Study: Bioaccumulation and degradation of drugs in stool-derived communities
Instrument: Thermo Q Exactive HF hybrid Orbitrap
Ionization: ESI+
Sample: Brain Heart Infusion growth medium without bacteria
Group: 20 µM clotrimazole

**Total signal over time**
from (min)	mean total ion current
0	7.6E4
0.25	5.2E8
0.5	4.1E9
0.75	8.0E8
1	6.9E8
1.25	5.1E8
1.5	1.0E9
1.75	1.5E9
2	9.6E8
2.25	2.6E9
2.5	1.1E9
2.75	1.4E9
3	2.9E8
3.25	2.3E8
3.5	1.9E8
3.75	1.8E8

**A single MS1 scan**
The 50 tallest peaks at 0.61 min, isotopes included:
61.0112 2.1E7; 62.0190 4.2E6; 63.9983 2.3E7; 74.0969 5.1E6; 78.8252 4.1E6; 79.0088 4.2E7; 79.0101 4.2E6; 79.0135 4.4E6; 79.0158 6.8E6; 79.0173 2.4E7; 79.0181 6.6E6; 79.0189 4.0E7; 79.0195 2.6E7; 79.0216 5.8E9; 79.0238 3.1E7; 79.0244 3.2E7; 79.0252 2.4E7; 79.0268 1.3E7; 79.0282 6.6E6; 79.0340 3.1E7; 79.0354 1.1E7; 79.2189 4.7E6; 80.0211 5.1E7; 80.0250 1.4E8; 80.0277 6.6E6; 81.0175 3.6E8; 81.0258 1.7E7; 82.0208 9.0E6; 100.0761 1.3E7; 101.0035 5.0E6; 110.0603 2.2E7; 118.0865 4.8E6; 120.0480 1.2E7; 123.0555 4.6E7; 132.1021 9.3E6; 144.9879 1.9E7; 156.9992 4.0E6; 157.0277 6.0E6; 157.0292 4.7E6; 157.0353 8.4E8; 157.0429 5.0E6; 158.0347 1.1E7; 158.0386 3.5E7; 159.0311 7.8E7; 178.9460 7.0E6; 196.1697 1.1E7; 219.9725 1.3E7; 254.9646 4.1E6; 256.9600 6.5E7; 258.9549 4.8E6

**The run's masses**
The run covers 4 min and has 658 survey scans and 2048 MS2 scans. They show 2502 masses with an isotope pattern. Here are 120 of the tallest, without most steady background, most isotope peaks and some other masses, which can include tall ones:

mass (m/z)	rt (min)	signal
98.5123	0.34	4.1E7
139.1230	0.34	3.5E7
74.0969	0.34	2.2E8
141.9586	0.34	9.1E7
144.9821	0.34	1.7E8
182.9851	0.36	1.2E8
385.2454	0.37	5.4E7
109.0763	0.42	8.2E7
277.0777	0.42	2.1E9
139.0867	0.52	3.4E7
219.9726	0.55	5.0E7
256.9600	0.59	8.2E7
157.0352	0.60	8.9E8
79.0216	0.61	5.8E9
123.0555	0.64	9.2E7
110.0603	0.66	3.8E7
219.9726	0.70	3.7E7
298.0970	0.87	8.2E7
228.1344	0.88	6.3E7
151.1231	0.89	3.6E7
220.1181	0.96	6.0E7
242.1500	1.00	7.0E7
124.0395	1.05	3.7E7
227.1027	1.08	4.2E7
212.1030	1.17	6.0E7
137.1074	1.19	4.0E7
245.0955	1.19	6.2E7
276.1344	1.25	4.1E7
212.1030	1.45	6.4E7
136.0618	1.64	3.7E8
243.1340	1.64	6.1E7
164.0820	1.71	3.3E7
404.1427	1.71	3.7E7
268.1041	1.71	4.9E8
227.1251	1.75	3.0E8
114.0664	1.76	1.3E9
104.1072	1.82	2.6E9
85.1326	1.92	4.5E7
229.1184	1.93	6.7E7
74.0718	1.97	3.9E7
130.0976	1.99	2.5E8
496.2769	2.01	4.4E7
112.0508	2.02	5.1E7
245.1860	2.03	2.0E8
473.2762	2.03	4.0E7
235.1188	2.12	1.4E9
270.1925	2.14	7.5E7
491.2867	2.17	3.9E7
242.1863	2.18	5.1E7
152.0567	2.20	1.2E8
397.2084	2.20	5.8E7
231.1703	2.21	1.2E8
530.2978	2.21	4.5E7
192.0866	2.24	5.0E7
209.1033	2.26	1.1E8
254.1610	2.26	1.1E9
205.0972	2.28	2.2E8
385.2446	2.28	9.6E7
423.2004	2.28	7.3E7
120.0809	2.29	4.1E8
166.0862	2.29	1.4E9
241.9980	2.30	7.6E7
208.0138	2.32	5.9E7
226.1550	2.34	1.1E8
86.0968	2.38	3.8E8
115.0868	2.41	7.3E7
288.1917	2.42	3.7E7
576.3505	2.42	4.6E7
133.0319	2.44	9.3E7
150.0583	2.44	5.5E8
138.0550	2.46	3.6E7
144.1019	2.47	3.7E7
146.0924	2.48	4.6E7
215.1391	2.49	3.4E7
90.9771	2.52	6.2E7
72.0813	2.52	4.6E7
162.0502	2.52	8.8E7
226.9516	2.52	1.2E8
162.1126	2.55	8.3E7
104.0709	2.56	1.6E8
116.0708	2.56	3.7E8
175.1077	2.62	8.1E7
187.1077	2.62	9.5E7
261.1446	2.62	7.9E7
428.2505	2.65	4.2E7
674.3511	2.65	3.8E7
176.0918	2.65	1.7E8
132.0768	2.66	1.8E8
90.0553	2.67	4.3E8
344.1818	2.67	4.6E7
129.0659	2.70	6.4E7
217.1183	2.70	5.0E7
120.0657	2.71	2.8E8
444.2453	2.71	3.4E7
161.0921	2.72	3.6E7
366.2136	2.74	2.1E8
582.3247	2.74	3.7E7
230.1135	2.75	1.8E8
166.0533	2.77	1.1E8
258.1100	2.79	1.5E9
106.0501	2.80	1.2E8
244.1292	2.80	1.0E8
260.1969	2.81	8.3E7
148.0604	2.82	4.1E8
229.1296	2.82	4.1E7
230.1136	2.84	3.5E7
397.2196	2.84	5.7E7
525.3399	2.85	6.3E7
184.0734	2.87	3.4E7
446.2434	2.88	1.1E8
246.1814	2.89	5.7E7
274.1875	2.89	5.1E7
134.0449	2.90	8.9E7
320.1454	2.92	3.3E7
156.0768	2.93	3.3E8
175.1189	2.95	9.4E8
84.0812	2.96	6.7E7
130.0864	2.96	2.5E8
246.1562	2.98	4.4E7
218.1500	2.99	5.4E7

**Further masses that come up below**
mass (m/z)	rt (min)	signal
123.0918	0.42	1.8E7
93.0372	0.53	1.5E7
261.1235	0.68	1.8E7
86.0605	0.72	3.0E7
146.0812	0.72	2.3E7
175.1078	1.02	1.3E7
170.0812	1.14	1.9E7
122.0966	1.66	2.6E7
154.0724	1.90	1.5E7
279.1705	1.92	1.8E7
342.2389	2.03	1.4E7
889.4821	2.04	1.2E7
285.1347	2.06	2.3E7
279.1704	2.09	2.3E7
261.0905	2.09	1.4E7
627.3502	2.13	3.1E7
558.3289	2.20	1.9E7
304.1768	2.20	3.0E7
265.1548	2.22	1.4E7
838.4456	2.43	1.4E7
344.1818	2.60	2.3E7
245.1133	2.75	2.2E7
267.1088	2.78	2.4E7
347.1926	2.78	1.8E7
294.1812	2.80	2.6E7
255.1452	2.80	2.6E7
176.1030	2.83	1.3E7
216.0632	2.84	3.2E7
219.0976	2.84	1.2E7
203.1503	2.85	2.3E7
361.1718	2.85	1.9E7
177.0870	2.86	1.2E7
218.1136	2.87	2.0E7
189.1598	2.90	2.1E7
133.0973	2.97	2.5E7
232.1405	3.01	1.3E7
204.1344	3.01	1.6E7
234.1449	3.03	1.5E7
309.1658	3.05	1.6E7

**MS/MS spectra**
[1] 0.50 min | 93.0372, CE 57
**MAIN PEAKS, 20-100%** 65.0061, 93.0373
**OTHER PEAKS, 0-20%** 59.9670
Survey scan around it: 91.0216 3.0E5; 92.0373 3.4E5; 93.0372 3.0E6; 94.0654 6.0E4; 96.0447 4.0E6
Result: [M+H]+ of C3H8OS; best candidate, uncertain: 1-methylsulfinylethane, CCS(C)=O.
Fragment ions: m/z 93.0373 C3H9OS+ (precursor); m/z 65.0061 CH5OS+
Candidates for C3H8OS [M+H]+, with the chance of each: 0.51 1-methylsulfinylethane, CCS(C)=O; 0.49 none of these

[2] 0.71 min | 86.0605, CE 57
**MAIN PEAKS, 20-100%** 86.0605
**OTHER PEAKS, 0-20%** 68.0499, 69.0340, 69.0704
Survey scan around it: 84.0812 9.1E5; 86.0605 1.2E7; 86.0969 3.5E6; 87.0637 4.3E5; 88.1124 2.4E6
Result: [M+H]+ of C4H7NO; a weak lead is 2-Pyrrolidinone, OC1=NCCC1 or something close to it.
Fragment ions: m/z 86.0605 C4H8NO+ (precursor); m/z 69.0340 C4H5O+; m/z 68.0499 C4H6N+
Candidates, with the chance of each: 0.44 2-Pyrrolidinone, OC1=NCCC1 as [M+H]+; 0.05 gamma-Aminobutyric acid, NCCCC(=O)O as [M+H-H2O]+; 0.51 none of these

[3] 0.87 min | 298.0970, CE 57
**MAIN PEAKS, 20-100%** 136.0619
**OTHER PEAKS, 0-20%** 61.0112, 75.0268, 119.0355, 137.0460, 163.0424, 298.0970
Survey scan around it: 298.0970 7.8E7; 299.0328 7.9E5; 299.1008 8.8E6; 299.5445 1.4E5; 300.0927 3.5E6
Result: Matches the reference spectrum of 5'-methylthioadenosine. Formula C11H15N5O3S, ion [M+H]+, structure CSCC1OC(n2cnc3c(N)ncnc32)C(O)C1O.
Fragment ions: m/z 298.0970 C11H16N5O3S+ (precursor); m/z 137.0460 C5H5N4O+; m/z 136.0619 C5H6N5+ protonated adenine; m/z 119.0355 C5H3N4+; m/z 75.0268 C3H7S+; m/z 61.0112 C2H5S+

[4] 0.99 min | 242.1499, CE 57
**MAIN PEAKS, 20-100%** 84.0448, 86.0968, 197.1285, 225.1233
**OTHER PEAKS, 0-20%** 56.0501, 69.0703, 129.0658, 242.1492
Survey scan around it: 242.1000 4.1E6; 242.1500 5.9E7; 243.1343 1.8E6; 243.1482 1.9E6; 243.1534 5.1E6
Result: [M+H]+ of C11H19N3O3; a weak lead is CC(C)CC1NC(=O)C(CCC(N)=O)NC1=O or something close to it. Class: Carboxylic acids and derivatives.
Fragment ions: m/z 242.1492 C11H20N3O3+ (precursor); m/z 225.1233 C11H17N2O3+; m/z 197.1285 C10H17N2O2+; m/z 129.0658 C5H9N2O2+; m/z 86.0968 C5H12N+; m/z 84.0448 C4H6NO+; m/z 69.0703 C5H9+; m/z 56.0501 C3H6N+

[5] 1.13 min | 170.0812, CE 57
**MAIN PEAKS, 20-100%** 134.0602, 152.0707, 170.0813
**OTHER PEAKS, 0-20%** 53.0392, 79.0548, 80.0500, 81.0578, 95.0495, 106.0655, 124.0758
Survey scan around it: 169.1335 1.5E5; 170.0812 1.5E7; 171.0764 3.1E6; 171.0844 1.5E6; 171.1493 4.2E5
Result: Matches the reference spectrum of pyridoxine. Formula C8H11NO3, ion [M+H]+, structure Cc1ncc(CO)c(CO)c1O.
Fragment ions: m/z 170.0813 C8H12NO3+ (precursor); m/z 152.0707 C8H10NO2+; m/z 134.0602 C8H8NO+; m/z 124.0758 C7H10NO+; m/z 106.0655 C7H8N+; m/z 95.0495 C6H7O+; m/z 80.0500 C5H6N+; m/z 79.0548 C6H7+

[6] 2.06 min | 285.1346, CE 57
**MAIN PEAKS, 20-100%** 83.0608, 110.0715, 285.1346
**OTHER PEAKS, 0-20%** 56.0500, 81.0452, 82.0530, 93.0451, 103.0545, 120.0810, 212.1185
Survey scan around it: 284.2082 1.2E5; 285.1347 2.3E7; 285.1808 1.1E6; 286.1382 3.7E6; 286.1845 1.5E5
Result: [M+H]+ of C15H16N4O2; a weak lead is CYCLO(-HIS-PHE), O=C1NC(Cc2cnc[nH]2)C(=O)NC1Cc1ccccc1 or something close to it. Class: Carboxylic acids and derivatives.
Fragment ions: m/z 285.1346 C15H17N4O2+ (precursor); m/z 212.1185 C13H14N3+; m/z 120.0810 C8H10N+; m/z 110.0715 C5H8N3+; m/z 103.0545 C8H7+; m/z 93.0451 C5H5N2+; m/z 83.0608 C4H7N2+; m/z 81.0452 C4H5N2+; m/z 56.0500 C3H6N+

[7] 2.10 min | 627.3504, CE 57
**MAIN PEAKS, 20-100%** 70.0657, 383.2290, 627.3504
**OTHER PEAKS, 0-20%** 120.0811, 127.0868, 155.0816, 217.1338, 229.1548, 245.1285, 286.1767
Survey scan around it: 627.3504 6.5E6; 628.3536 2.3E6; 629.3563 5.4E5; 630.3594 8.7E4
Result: [M+H]+ of C32H46N6O7; probably Isoleucine, L-prolyl-phenylalanyl-prolylglycyl-prolyl-, CCC(C)C(NC(=O)C1CCCN1C(=O)CNC(=O)C1CCCN1C(=O)C(Cc1ccccc1)NC(=O)C1CCCN1)C(=O)O or a near isomer. Class: Polypeptides.
Fragment ions: m/z 627.3504 C32H47N6O7+ (precursor); m/z 383.2290 C18H31N4O5+; m/z 229.1548 C11H21N2O3+; m/z 155.0816 C7H11N2O2+; m/z 127.0868 C6H11N2O+; m/z 120.0811 C8H10N+; m/z 70.0657 C4H8N+

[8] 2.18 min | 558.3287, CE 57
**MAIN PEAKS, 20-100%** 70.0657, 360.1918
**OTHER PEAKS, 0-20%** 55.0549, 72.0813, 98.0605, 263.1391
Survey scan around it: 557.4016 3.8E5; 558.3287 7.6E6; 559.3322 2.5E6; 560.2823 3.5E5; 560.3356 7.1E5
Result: [M+H]+ of C29H43N5O6; probably CC(C)C(N)C(=O)NC(C(=O)N1CCCC1C(=O)N1CCCC1C(=O)NC(Cc1ccccc1)C(=O)O)C(C)C or a near isomer.
Fragment ions: m/z 360.1918 C19H26N3O4+; m/z 263.1391 C14H19N2O3+; m/z 72.0813 C4H10N+; m/z 70.0657 C4H8N+

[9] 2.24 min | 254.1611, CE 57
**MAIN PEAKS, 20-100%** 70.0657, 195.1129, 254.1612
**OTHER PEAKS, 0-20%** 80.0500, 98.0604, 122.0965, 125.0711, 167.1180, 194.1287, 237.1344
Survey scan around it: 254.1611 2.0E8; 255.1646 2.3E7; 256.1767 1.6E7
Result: [M+H]+ of C11H19N5O2; a weak lead is Verpacamide A, NC(N)=NCCCC1NC(=O)C2CCCN2C1=O or something close to it. Class: Carboxylic acids and derivatives.
Fragment ions: m/z 254.1612 C11H20N5O2+ (precursor); m/z 195.1129 C10H15N2O2+; m/z 194.1287 C10H16N3O+; m/z 167.1180 C9H15N2O+; m/z 125.0711 C6H9N2O+; m/z 98.0604 C5H8NO+; m/z 70.0657 C4H8N+

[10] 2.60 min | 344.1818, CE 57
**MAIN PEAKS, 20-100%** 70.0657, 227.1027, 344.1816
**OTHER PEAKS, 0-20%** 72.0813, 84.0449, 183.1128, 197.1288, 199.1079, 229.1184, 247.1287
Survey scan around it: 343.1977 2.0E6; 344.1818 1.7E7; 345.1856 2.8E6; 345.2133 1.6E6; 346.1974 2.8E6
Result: [M+H]+ of C15H25N3O6; probably Pro-Glu-Val, CC(C)C(NC(=O)C(CCC(=O)O)NC(=O)C1CCCN1)C(=O)O or a near isomer.
Fragment ions: m/z 344.1816 C15H26N3O6+ (precursor); m/z 229.1184 C10H17N2O4+; m/z 227.1027 C10H15N2O4+; m/z 199.1079 C9H15N2O3+; m/z 72.0813 C4H10N+; m/z 70.0657 C4H8N+

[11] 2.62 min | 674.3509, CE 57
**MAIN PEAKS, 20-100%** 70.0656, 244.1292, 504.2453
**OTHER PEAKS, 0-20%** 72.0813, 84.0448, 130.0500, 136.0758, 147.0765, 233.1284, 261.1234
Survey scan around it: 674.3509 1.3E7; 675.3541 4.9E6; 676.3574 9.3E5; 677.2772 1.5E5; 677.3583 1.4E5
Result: [M+H]+ of C32H47N7O9; a weak lead is CC(N)C(=O)NC(C(=O)N1CCCC1C(=O)NC(Cc1ccc(O)cc1)C(=O)N1CCCC1C(=O)NC(CCC(N)=O)C(=O)O)C(C)C or something close to it. Class: Carboxylic acids and derivatives.
Fragment ions: m/z 504.2453 C24H34N5O7+; m/z 244.1292 C10H18N3O4+; m/z 233.1284 C13H17N2O2+; m/z 147.0765 C5H11N2O3+; m/z 130.0500 C5H8NO3+; m/z 84.0448 C4H6NO+; m/z 72.0813 C4H10N+; m/z 70.0656 C4H8N+

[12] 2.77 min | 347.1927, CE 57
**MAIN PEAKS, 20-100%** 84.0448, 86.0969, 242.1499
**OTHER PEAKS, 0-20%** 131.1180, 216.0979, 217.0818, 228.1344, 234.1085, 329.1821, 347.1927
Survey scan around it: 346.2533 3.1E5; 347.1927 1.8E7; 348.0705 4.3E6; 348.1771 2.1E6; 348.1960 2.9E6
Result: [M+H]+ of C14H26N4O6; a weak lead is Ile-Gln-Ser, CCC(C)C(N)C(=O)NC(CCC(N)=O)C(=O)NC(CO)C(=O)O or something close to it.
Fragment ions: m/z 347.1927 C14H27N4O6+ (precursor); m/z 329.1821 C14H25N4O5+; m/z 242.1499 C11H20N3O3+; m/z 234.1085 C8H16N3O5+; m/z 228.1344 C10H18N3O3+; m/z 217.0818 C8H13N2O5+; m/z 216.0979 C8H14N3O4+; m/z 131.1180 C6H15N2O+; m/z 86.0969 C5H12N+; m/z 84.0448 C4H6NO+
Candidates for C14H26N4O6 [M+H]+, with the chance of each: 0.20 Ile-Gln-Ser, CCC(C)C(N)C(=O)NC(CCC(N)=O)C(=O)NC(CO)C(=O)O; 0.12 Leu-Gln-Ser, CC(C)CC(N)C(=O)NC(CCC(N)=O)C(=O)NC(CO)C(=O)O; 0.68 none of these

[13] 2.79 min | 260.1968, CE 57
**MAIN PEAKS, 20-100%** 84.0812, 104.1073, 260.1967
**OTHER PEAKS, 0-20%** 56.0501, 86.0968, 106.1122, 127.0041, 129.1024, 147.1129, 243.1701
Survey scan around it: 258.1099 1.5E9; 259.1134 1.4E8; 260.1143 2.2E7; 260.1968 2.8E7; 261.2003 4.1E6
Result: [M+H]+ of C12H25N3O3. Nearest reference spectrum H-Lys-Leu-OH, CC(C)CC(NC(=O)C(N)CCCCN)C(=O)O; the fit is partial, so an isomer is as likely.
Fragment ions: m/z 260.1967 C12H26N3O3+ (precursor); m/z 243.1701 C12H23N2O3+; m/z 147.1129 C6H15N2O2+; m/z 129.1024 C6H13N2O+; m/z 86.0968 C5H12N+; m/z 84.0812 C5H10N+; m/z 56.0501 C3H6N+

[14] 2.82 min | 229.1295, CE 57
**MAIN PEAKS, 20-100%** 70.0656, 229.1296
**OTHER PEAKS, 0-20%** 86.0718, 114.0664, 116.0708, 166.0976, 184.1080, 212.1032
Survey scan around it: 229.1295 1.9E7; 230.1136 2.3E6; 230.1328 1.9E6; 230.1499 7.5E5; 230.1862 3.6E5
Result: C9H16N4O3, [M+H]+: N(delta)-(5-Methyl-4-oxo-2-imidazolin-2-yl)ornithine or an isomer (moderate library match). CC1N=C(NCCCC(N)C(=O)O)NC1=O The spectrum does not separate it from Cc1[nH]c(NCCCC(N)C(=O)O)nc1O.
Fragment ions: m/z 229.1296 C9H17N4O3+ (precursor); m/z 212.1032 C9H14N3O3+; m/z 184.1080 C8H14N3O2+; m/z 166.0976 C8H12N3O+; m/z 116.0708 C5H10NO2+; m/z 114.0664 C4H8N3O+; m/z 86.0718 C3H8N3+; m/z 70.0656 C4H8N+

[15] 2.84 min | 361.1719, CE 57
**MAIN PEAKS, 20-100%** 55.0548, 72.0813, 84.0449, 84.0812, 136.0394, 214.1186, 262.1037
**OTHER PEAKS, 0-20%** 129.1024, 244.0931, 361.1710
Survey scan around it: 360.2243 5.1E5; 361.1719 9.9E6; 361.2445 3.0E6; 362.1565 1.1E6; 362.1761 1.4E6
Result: [M+H]+ of C14H24N4O7; a weak lead is Val-Asn-Glu, CC(C)C(N)C(=O)NC(CC(N)=O)C(=O)NC(CCC(=O)O)C(=O)O or something close to it.
Fragment ions: m/z 361.1710 C14H25N4O7+ (precursor); m/z 262.1037 C9H16N3O6+; m/z 244.0931 C9H14N3O5+; m/z 214.1186 C9H16N3O3+; m/z 136.0394 C7H6NO2+; m/z 129.1024 C6H13N2O+; m/z 84.0812 C5H10N+; m/z 84.0449 C4H6NO+; m/z 72.0813 C4H10N+; m/z 55.0548 C4H7+

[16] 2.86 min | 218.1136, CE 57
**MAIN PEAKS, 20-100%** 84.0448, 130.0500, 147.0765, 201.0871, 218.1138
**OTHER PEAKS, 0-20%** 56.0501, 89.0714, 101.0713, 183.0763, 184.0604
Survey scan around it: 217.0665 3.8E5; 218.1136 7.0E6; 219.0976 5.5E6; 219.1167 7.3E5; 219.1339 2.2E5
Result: [M+H]+ of C8H15N3O4; a weak lead is Alanyl-l-glutamine, CC(N)C(=O)NC(CCC(N)=O)C(=O)O or something close to it.
Fragment ions: m/z 218.1138 C8H16N3O4+ (precursor); m/z 201.0871 C8H13N2O4+; m/z 183.0763 C8H11N2O3+; m/z 147.0765 C5H11N2O3+; m/z 130.0500 C5H8NO3+; m/z 101.0713 C4H9N2O+; m/z 89.0714 C3H9N2O+; m/z 84.0448 C4H6NO+; m/z 56.0501 C3H6N+

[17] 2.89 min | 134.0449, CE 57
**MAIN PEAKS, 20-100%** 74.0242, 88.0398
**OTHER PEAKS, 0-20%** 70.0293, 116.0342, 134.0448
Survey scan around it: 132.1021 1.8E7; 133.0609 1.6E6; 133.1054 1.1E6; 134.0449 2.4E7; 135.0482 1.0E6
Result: Aspartic acid, NC(CC(=O)O)C(=O)O; C4H7NO4, [M+H]+. No standard was run.
Fragment ions: m/z 134.0448 C4H8NO4+ (precursor); m/z 116.0342 C4H6NO3+; m/z 88.0398 C3H6NO2+; m/z 74.0242 C2H4NO2+
Candidates for C4H7NO4 [M+H]+, with the chance of each: 0.97 Aspartic acid, NC(CC(=O)O)C(=O)O; 0.03 none of these

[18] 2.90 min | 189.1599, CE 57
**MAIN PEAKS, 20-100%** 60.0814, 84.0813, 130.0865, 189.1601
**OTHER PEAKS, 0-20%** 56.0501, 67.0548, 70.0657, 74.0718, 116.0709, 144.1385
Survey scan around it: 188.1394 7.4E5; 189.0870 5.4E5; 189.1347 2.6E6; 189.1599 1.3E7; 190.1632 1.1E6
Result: Neutral formula C9H20N2O2 ([M+H]+); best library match Nepsilon,nepsilon,nepsilon-trimethyllysine, SMILES C[N+](C)(C)CCCCC(N)C(=O)[O-]. Isomers are not excluded.
Fragment ions: m/z 189.1601 C9H21N2O2+ (precursor); m/z 144.1385 C8H18NO+; m/z 130.0865 C6H12NO2+; m/z 84.0813 C5H10N+; m/z 67.0548 C5H7+; m/z 60.0814 C3H10N+ protonated trimethylamine; m/z 56.0501 C3H6N+

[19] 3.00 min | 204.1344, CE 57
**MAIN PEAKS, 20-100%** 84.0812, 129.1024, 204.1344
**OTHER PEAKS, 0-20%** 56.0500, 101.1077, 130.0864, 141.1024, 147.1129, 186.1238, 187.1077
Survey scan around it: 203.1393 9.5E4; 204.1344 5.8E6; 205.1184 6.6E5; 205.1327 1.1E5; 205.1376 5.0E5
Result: [M+H]+ of C8H17N3O3; a weak lead is GK dipeptide, NCCCCC(NC(=O)CN)C(=O)O or something close to it.
Fragment ions: m/z 204.1344 C8H18N3O3+ (precursor); m/z 187.1077 C8H15N2O3+; m/z 186.1238 C8H16N3O2+; m/z 147.1129 C6H15N2O2+; m/z 130.0864 C6H12NO2+; m/z 129.1024 C6H13N2O+; m/z 84.0812 C5H10N+; m/z 56.0500 C3H6N+

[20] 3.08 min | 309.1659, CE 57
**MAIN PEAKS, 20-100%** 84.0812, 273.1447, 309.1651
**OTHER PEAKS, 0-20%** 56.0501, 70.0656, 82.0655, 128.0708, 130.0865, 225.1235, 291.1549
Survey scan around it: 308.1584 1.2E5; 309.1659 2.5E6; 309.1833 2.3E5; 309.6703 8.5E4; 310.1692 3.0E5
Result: C12H24N2O7, [M+H]+: fructosyl-lysine or an isomer (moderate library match). NC(CCCCNCC(=O)C(O)C(O)C(O)CO)C(=O)O.
Fragment ions: m/z 309.1651 C12H25N2O7+ (precursor); m/z 291.1549 C12H23N2O6+; m/z 273.1447 C12H21N2O5+; m/z 225.1235 C11H17N2O3+; m/z 130.0865 C6H12NO2+; m/z 128.0708 C6H10NO2+; m/z 84.0812 C5H10N+; m/z 82.0655 C5H8N+; m/z 70.0656 C4H8N+; m/z 56.0501 C3H6N+

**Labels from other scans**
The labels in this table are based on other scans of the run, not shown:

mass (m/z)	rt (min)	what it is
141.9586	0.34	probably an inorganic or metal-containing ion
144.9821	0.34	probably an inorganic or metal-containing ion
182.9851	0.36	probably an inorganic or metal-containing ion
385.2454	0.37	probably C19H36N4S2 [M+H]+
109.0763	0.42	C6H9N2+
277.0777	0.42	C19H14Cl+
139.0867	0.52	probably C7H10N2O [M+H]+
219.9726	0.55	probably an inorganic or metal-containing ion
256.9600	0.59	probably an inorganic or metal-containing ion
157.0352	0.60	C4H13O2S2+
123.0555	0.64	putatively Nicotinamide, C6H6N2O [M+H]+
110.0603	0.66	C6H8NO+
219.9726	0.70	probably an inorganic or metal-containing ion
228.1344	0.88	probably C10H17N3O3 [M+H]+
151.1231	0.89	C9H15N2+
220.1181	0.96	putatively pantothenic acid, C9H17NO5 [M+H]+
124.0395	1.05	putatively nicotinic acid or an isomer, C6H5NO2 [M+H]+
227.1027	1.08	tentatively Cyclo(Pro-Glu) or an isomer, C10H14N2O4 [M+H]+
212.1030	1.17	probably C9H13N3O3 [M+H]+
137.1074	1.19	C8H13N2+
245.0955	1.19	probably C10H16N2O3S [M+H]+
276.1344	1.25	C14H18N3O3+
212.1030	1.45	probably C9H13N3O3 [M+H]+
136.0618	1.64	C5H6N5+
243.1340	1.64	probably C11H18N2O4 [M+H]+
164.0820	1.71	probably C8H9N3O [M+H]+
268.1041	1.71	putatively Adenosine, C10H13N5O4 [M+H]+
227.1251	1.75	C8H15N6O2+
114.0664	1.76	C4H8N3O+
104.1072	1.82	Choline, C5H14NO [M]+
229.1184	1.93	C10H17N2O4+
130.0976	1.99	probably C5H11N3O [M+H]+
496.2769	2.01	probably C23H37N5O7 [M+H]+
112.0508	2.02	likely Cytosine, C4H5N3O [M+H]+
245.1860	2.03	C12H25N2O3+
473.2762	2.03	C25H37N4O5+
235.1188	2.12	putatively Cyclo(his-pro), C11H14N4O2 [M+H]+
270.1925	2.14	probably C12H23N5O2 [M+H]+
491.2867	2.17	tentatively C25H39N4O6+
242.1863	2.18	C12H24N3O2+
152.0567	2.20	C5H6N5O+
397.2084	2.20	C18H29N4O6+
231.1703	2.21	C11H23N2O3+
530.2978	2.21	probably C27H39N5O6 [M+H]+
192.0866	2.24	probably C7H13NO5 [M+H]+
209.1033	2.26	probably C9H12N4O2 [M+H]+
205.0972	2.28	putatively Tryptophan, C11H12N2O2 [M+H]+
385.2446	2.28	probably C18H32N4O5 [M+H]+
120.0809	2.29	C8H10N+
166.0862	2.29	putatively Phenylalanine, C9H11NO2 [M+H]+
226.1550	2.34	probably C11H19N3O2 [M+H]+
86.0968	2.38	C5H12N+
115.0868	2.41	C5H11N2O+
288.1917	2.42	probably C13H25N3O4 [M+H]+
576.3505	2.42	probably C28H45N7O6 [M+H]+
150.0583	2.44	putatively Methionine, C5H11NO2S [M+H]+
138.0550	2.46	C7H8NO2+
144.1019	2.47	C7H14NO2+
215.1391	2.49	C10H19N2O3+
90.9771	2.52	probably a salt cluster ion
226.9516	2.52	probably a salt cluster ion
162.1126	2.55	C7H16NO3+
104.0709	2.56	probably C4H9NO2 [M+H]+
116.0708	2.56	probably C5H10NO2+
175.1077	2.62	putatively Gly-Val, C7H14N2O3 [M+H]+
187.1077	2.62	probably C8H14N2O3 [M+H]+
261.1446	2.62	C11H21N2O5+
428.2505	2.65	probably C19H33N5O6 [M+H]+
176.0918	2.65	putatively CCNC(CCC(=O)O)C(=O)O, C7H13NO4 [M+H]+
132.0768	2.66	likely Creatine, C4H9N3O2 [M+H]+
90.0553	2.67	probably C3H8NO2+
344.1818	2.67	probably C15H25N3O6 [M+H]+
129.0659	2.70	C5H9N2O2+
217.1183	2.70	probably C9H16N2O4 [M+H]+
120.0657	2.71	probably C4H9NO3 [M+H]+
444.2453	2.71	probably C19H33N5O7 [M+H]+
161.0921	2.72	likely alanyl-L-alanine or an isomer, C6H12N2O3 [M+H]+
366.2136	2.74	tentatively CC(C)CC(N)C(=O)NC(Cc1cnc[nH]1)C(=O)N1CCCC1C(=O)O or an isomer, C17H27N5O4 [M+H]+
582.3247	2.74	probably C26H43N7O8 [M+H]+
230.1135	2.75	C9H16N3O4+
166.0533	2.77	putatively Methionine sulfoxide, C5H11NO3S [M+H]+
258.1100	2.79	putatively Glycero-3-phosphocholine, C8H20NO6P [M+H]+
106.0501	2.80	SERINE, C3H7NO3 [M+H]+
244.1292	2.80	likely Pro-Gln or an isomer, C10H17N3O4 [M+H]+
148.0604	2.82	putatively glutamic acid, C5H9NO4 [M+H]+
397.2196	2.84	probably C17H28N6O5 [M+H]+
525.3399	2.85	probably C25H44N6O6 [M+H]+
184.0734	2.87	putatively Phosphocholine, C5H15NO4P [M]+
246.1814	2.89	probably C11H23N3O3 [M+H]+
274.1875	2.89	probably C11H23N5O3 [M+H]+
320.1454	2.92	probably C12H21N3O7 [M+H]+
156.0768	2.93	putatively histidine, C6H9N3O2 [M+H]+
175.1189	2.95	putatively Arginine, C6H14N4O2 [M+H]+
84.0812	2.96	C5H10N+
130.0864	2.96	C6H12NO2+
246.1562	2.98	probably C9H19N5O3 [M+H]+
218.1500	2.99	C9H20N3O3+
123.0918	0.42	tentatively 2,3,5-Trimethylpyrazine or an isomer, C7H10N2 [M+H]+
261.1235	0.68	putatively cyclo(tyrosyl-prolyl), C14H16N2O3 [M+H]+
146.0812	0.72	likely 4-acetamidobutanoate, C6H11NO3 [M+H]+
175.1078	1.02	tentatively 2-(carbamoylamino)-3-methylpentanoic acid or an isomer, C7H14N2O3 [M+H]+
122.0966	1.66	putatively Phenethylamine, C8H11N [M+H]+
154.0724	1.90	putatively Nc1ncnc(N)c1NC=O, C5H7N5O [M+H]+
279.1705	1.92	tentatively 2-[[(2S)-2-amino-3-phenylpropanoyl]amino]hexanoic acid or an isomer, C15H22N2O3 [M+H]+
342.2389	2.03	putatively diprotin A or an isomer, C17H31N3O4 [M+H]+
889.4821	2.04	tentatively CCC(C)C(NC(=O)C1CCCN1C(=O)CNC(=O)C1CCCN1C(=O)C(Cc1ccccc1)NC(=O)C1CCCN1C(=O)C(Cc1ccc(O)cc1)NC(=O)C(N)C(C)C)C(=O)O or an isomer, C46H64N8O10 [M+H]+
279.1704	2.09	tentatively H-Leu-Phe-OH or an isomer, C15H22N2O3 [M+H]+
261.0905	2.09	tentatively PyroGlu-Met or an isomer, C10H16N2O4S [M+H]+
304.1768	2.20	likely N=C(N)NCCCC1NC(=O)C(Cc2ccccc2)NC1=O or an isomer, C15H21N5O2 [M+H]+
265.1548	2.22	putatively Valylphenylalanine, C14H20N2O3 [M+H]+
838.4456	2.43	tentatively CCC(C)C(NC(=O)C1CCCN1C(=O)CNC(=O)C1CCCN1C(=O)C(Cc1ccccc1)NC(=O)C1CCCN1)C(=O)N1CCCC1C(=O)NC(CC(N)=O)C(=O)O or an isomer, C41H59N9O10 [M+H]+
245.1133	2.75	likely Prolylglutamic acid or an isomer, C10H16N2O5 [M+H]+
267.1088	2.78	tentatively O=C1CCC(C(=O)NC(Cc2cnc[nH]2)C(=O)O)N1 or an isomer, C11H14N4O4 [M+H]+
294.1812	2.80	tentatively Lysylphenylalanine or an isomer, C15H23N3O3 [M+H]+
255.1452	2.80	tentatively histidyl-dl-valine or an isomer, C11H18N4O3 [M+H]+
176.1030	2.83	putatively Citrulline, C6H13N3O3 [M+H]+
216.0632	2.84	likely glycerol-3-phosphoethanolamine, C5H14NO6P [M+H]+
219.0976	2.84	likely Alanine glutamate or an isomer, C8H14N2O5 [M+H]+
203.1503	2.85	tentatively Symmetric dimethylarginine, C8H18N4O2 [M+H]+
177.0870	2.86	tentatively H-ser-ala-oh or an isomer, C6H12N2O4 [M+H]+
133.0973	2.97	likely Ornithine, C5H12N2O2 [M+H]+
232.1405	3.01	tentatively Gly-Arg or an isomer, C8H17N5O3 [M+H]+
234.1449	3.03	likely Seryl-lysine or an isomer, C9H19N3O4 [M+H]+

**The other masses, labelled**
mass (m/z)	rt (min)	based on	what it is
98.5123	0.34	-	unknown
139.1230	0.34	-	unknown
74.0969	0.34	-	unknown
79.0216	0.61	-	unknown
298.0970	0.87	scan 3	putatively 5'-methylthioadenosine, C11H15N5O3S [M+H]+
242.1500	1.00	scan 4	tentatively CC(C)CC1NC(=O)C(CCC(N)=O)NC1=O or an isomer, C11H19N3O3 [M+H]+
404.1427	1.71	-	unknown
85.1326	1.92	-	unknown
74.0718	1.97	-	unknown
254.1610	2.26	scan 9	tentatively Verpacamide A or an isomer, C11H19N5O2 [M+H]+
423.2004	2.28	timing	probably [M+K]+ of the molecule that gives 385.2446 (C18H32N4O5)
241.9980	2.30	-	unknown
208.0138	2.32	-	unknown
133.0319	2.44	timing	probably [M+H-NH3]+ of the molecule that gives 150.0583 (putatively Methionine)
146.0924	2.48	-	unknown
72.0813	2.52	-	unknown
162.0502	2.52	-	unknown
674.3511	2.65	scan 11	tentatively CC(N)C(=O)NC(C(=O)N1CCCC1C(=O)NC(Cc1ccc(O)cc1)C(=O)N1CCCC1C(=O)NC(CCC(N)=O)C(=O)O)C(C)C or an isomer, C32H47N7O9 [M+H]+
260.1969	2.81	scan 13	tentatively H-Lys-Leu-OH or an isomer, C12H25N3O3 [M+H]+
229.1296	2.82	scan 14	tentatively N(delta)-(5-Methyl-4-oxo-2-imidazolin-2-yl)ornithine or an isomer, C9H16N4O3 [M+H]+
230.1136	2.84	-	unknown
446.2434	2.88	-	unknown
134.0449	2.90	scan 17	Aspartic acid, C4H7NO4 [M+H]+
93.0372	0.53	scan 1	tentatively 1-methylsulfinylethane, C3H8OS [M+H]+
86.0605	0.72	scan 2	tentatively 2-Pyrrolidinone or an isomer, C4H7NO [M+H]+
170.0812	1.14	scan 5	putatively pyridoxine, C8H11NO3 [M+H]+
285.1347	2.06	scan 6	tentatively CYCLO(-HIS-PHE) or an isomer, C15H16N4O2 [M+H]+
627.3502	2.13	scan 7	likely Isoleucine, L-prolyl-phenylalanyl-prolylglycyl-prolyl- or an isomer, C32H46N6O7 [M+H]+
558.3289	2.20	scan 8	likely CC(C)C(N)C(=O)NC(C(=O)N1CCCC1C(=O)N1CCCC1C(=O)NC(Cc1ccccc1)C(=O)O)C(C)C or an isomer, C29H43N5O6 [M+H]+
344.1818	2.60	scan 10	likely Pro-Glu-Val or an isomer, C15H25N3O6 [M+H]+
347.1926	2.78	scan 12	tentatively Ile-Gln-Ser or an isomer, C14H26N4O6 [M+H]+
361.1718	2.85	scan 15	tentatively Val-Asn-Glu or an isomer, C14H24N4O7 [M+H]+
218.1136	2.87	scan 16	tentatively Alanyl-l-glutamine or an isomer, C8H15N3O4 [M+H]+
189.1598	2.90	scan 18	putatively Nepsilon,nepsilon,nepsilon-trimethyllysine, C9H20N2O2 [M+H]+
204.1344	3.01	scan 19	tentatively GK dipeptide or an isomer, C8H17N3O3 [M+H]+
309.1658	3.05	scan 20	tentatively fructosyl-lysine or an isomer, C12H24N2O7 [M+H]+

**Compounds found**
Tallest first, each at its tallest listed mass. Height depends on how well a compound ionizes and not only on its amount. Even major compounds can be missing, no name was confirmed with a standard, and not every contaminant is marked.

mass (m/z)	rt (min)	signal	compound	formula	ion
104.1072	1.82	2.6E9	Choline	C5H14NO	[M]+
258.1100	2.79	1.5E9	putatively Glycero-3-phosphocholine	C8H20NO6P	[M+H]+
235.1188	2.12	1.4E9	putatively Cyclo(his-pro)	C11H14N4O2	[M+H]+
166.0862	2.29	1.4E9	putatively Phenylalanine	C9H11NO2	[M+H]+
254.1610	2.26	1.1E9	tentatively Verpacamide A or an isomer	C11H19N5O2	[M+H]+
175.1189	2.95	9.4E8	putatively Arginine	C6H14N4O2	[M+H]+
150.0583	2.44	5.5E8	putatively Methionine	C5H11NO2S	[M+H]+
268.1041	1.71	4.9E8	putatively Adenosine	C10H13N5O4	[M+H]+
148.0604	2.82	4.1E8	putatively glutamic acid	C5H9NO4	[M+H]+
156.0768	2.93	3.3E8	putatively histidine	C6H9N3O2	[M+H]+
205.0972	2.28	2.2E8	putatively Tryptophan	C11H12N2O2	[M+H]+
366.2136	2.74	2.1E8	tentatively CC(C)CC(N)C(=O)NC(Cc1cnc[nH]1)C(=O)N1CCCC1C(=O)O or an isomer	C17H27N5O4	[M+H]+
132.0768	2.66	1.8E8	likely Creatine	C4H9N3O2	[M+H]+
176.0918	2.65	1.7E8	putatively CCNC(CCC(=O)O)C(=O)O	C7H13NO4	[M+H]+
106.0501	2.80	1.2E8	SERINE	C3H7NO3	[M+H]+
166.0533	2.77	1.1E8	putatively Methionine sulfoxide	C5H11NO3S	[M+H]+
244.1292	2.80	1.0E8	likely Pro-Gln or an isomer	C10H17N3O4	[M+H]+
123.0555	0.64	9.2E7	putatively Nicotinamide	C6H6N2O	[M+H]+
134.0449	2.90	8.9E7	Aspartic acid	C4H7NO4	[M+H]+
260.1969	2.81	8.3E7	tentatively H-Lys-Leu-OH or an isomer	C12H25N3O3	[M+H]+
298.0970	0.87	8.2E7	putatively 5'-methylthioadenosine	C11H15N5O3S	[M+H]+
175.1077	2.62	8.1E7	putatively Gly-Val	C7H14N2O3	[M+H]+
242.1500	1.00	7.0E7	tentatively CC(C)CC1NC(=O)C(CCC(N)=O)NC1=O or an isomer	C11H19N3O3	[M+H]+
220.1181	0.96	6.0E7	putatively pantothenic acid	C9H17NO5	[M+H]+
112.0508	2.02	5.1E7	likely Cytosine	C4H5N3O	[M+H]+
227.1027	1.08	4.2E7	tentatively Cyclo(Pro-Glu) or an isomer	C10H14N2O4	[M+H]+
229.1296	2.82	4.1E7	tentatively N(delta)-(5-Methyl-4-oxo-2-imidazolin-2-yl)ornithine or an isomer	C9H16N4O3	[M+H]+
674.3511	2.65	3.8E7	tentatively CC(N)C(=O)NC(C(=O)N1CCCC1C(=O)NC(Cc1ccc(O)cc1)C(=O)N1CCCC1C(=O)NC(CCC(N)=O)C(=O)O)C(C)C or an isomer	C32H47N7O9	[M+H]+
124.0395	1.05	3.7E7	putatively nicotinic acid or an isomer	C6H5NO2	[M+H]+
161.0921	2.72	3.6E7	likely alanyl-L-alanine or an isomer	C6H12N2O3	[M+H]+
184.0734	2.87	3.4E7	putatively Phosphocholine	C5H15NO4P	[M]+
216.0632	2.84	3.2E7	likely glycerol-3-phosphoethanolamine	C5H14NO6P	[M+H]+
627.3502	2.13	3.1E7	likely Isoleucine, L-prolyl-phenylalanyl-prolylglycyl-prolyl- or an isomer	C32H46N6O7	[M+H]+
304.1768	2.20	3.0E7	likely N=C(N)NCCCC1NC(=O)C(Cc2ccccc2)NC1=O or an isomer	C15H21N5O2	[M+H]+
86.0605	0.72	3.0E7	tentatively 2-Pyrrolidinone or an isomer	C4H7NO	[M+H]+
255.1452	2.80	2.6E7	tentatively histidyl-dl-valine or an isomer	C11H18N4O3	[M+H]+
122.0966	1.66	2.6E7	putatively Phenethylamine	C8H11N	[M+H]+
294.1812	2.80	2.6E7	tentatively Lysylphenylalanine or an isomer	C15H23N3O3	[M+H]+
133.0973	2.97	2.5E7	likely Ornithine	C5H12N2O2	[M+H]+
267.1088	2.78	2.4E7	tentatively O=C1CCC(C(=O)NC(Cc2cnc[nH]2)C(=O)O)N1 or an isomer	C11H14N4O4	[M+H]+
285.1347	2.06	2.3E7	tentatively CYCLO(-HIS-PHE) or an isomer	C15H16N4O2	[M+H]+
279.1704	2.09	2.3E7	tentatively H-Leu-Phe-OH or an isomer	C15H22N2O3	[M+H]+
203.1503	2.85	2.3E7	tentatively Symmetric dimethylarginine	C8H18N4O2	[M+H]+
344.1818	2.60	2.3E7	likely Pro-Glu-Val or an isomer	C15H25N3O6	[M+H]+
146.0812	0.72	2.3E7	likely 4-acetamidobutanoate	C6H11NO3	[M+H]+
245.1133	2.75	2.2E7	likely Prolylglutamic acid or an isomer	C10H16N2O5	[M+H]+
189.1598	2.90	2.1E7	putatively Nepsilon,nepsilon,nepsilon-trimethyllysine	C9H20N2O2	[M+H]+
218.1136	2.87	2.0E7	tentatively Alanyl-l-glutamine or an isomer	C8H15N3O4	[M+H]+
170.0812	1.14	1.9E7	putatively pyridoxine	C8H11NO3	[M+H]+
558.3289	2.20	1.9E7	likely CC(C)C(N)C(=O)NC(C(=O)N1CCCC1C(=O)N1CCCC1C(=O)NC(Cc1ccccc1)C(=O)O)C(C)C or an isomer	C29H43N5O6	[M+H]+
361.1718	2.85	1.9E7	tentatively Val-Asn-Glu or an isomer	C14H24N4O7	[M+H]+
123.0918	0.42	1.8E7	tentatively 2,3,5-Trimethylpyrazine or an isomer	C7H10N2	[M+H]+
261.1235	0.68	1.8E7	putatively cyclo(tyrosyl-prolyl)	C14H16N2O3	[M+H]+
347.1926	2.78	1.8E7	tentatively Ile-Gln-Ser or an isomer	C14H26N4O6	[M+H]+
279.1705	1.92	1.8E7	tentatively 2-[[(2S)-2-amino-3-phenylpropanoyl]amino]hexanoic acid or an isomer	C15H22N2O3	[M+H]+
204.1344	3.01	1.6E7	tentatively GK dipeptide or an isomer	C8H17N3O3	[M+H]+
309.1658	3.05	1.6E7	tentatively fructosyl-lysine or an isomer	C12H24N2O7	[M+H]+
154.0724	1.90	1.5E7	putatively Nc1ncnc(N)c1NC=O	C5H7N5O	[M+H]+
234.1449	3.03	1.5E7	likely Seryl-lysine or an isomer	C9H19N3O4	[M+H]+
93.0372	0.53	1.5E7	tentatively 1-methylsulfinylethane	C3H8OS	[M+H]+
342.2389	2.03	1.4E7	putatively diprotin A or an isomer	C17H31N3O4	[M+H]+
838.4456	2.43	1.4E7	tentatively CCC(C)C(NC(=O)C1CCCN1C(=O)CNC(=O)C1CCCN1C(=O)C(Cc1ccccc1)NC(=O)C1CCCN1)C(=O)N1CCCC1C(=O)NC(CC(N)=O)C(=O)O or an isomer	C41H59N9O10	[M+H]+
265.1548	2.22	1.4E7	putatively Valylphenylalanine	C14H20N2O3	[M+H]+
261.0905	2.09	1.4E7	tentatively PyroGlu-Met or an isomer	C10H16N2O4S	[M+H]+
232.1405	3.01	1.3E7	tentatively Gly-Arg or an isomer	C8H17N5O3	[M+H]+
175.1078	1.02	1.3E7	tentatively 2-(carbamoylamino)-3-methylpentanoic acid or an isomer	C7H14N2O3	[M+H]+
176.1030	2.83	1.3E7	putatively Citrulline	C6H13N3O3	[M+H]+
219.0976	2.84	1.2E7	likely Alanine glutamate or an isomer	C8H14N2O5	[M+H]+
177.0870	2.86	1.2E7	tentatively H-ser-ala-oh or an isomer	C6H12N2O4	[M+H]+
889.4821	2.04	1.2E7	tentatively CCC(C)C(NC(=O)C1CCCN1C(=O)CNC(=O)C1CCCN1C(=O)C(Cc1ccccc1)NC(=O)C1CCCN1C(=O)C(Cc1ccc(O)cc1)NC(=O)C(N)C(C)C)C(=O)O or an isomer	C46H64N8O10	[M+H]+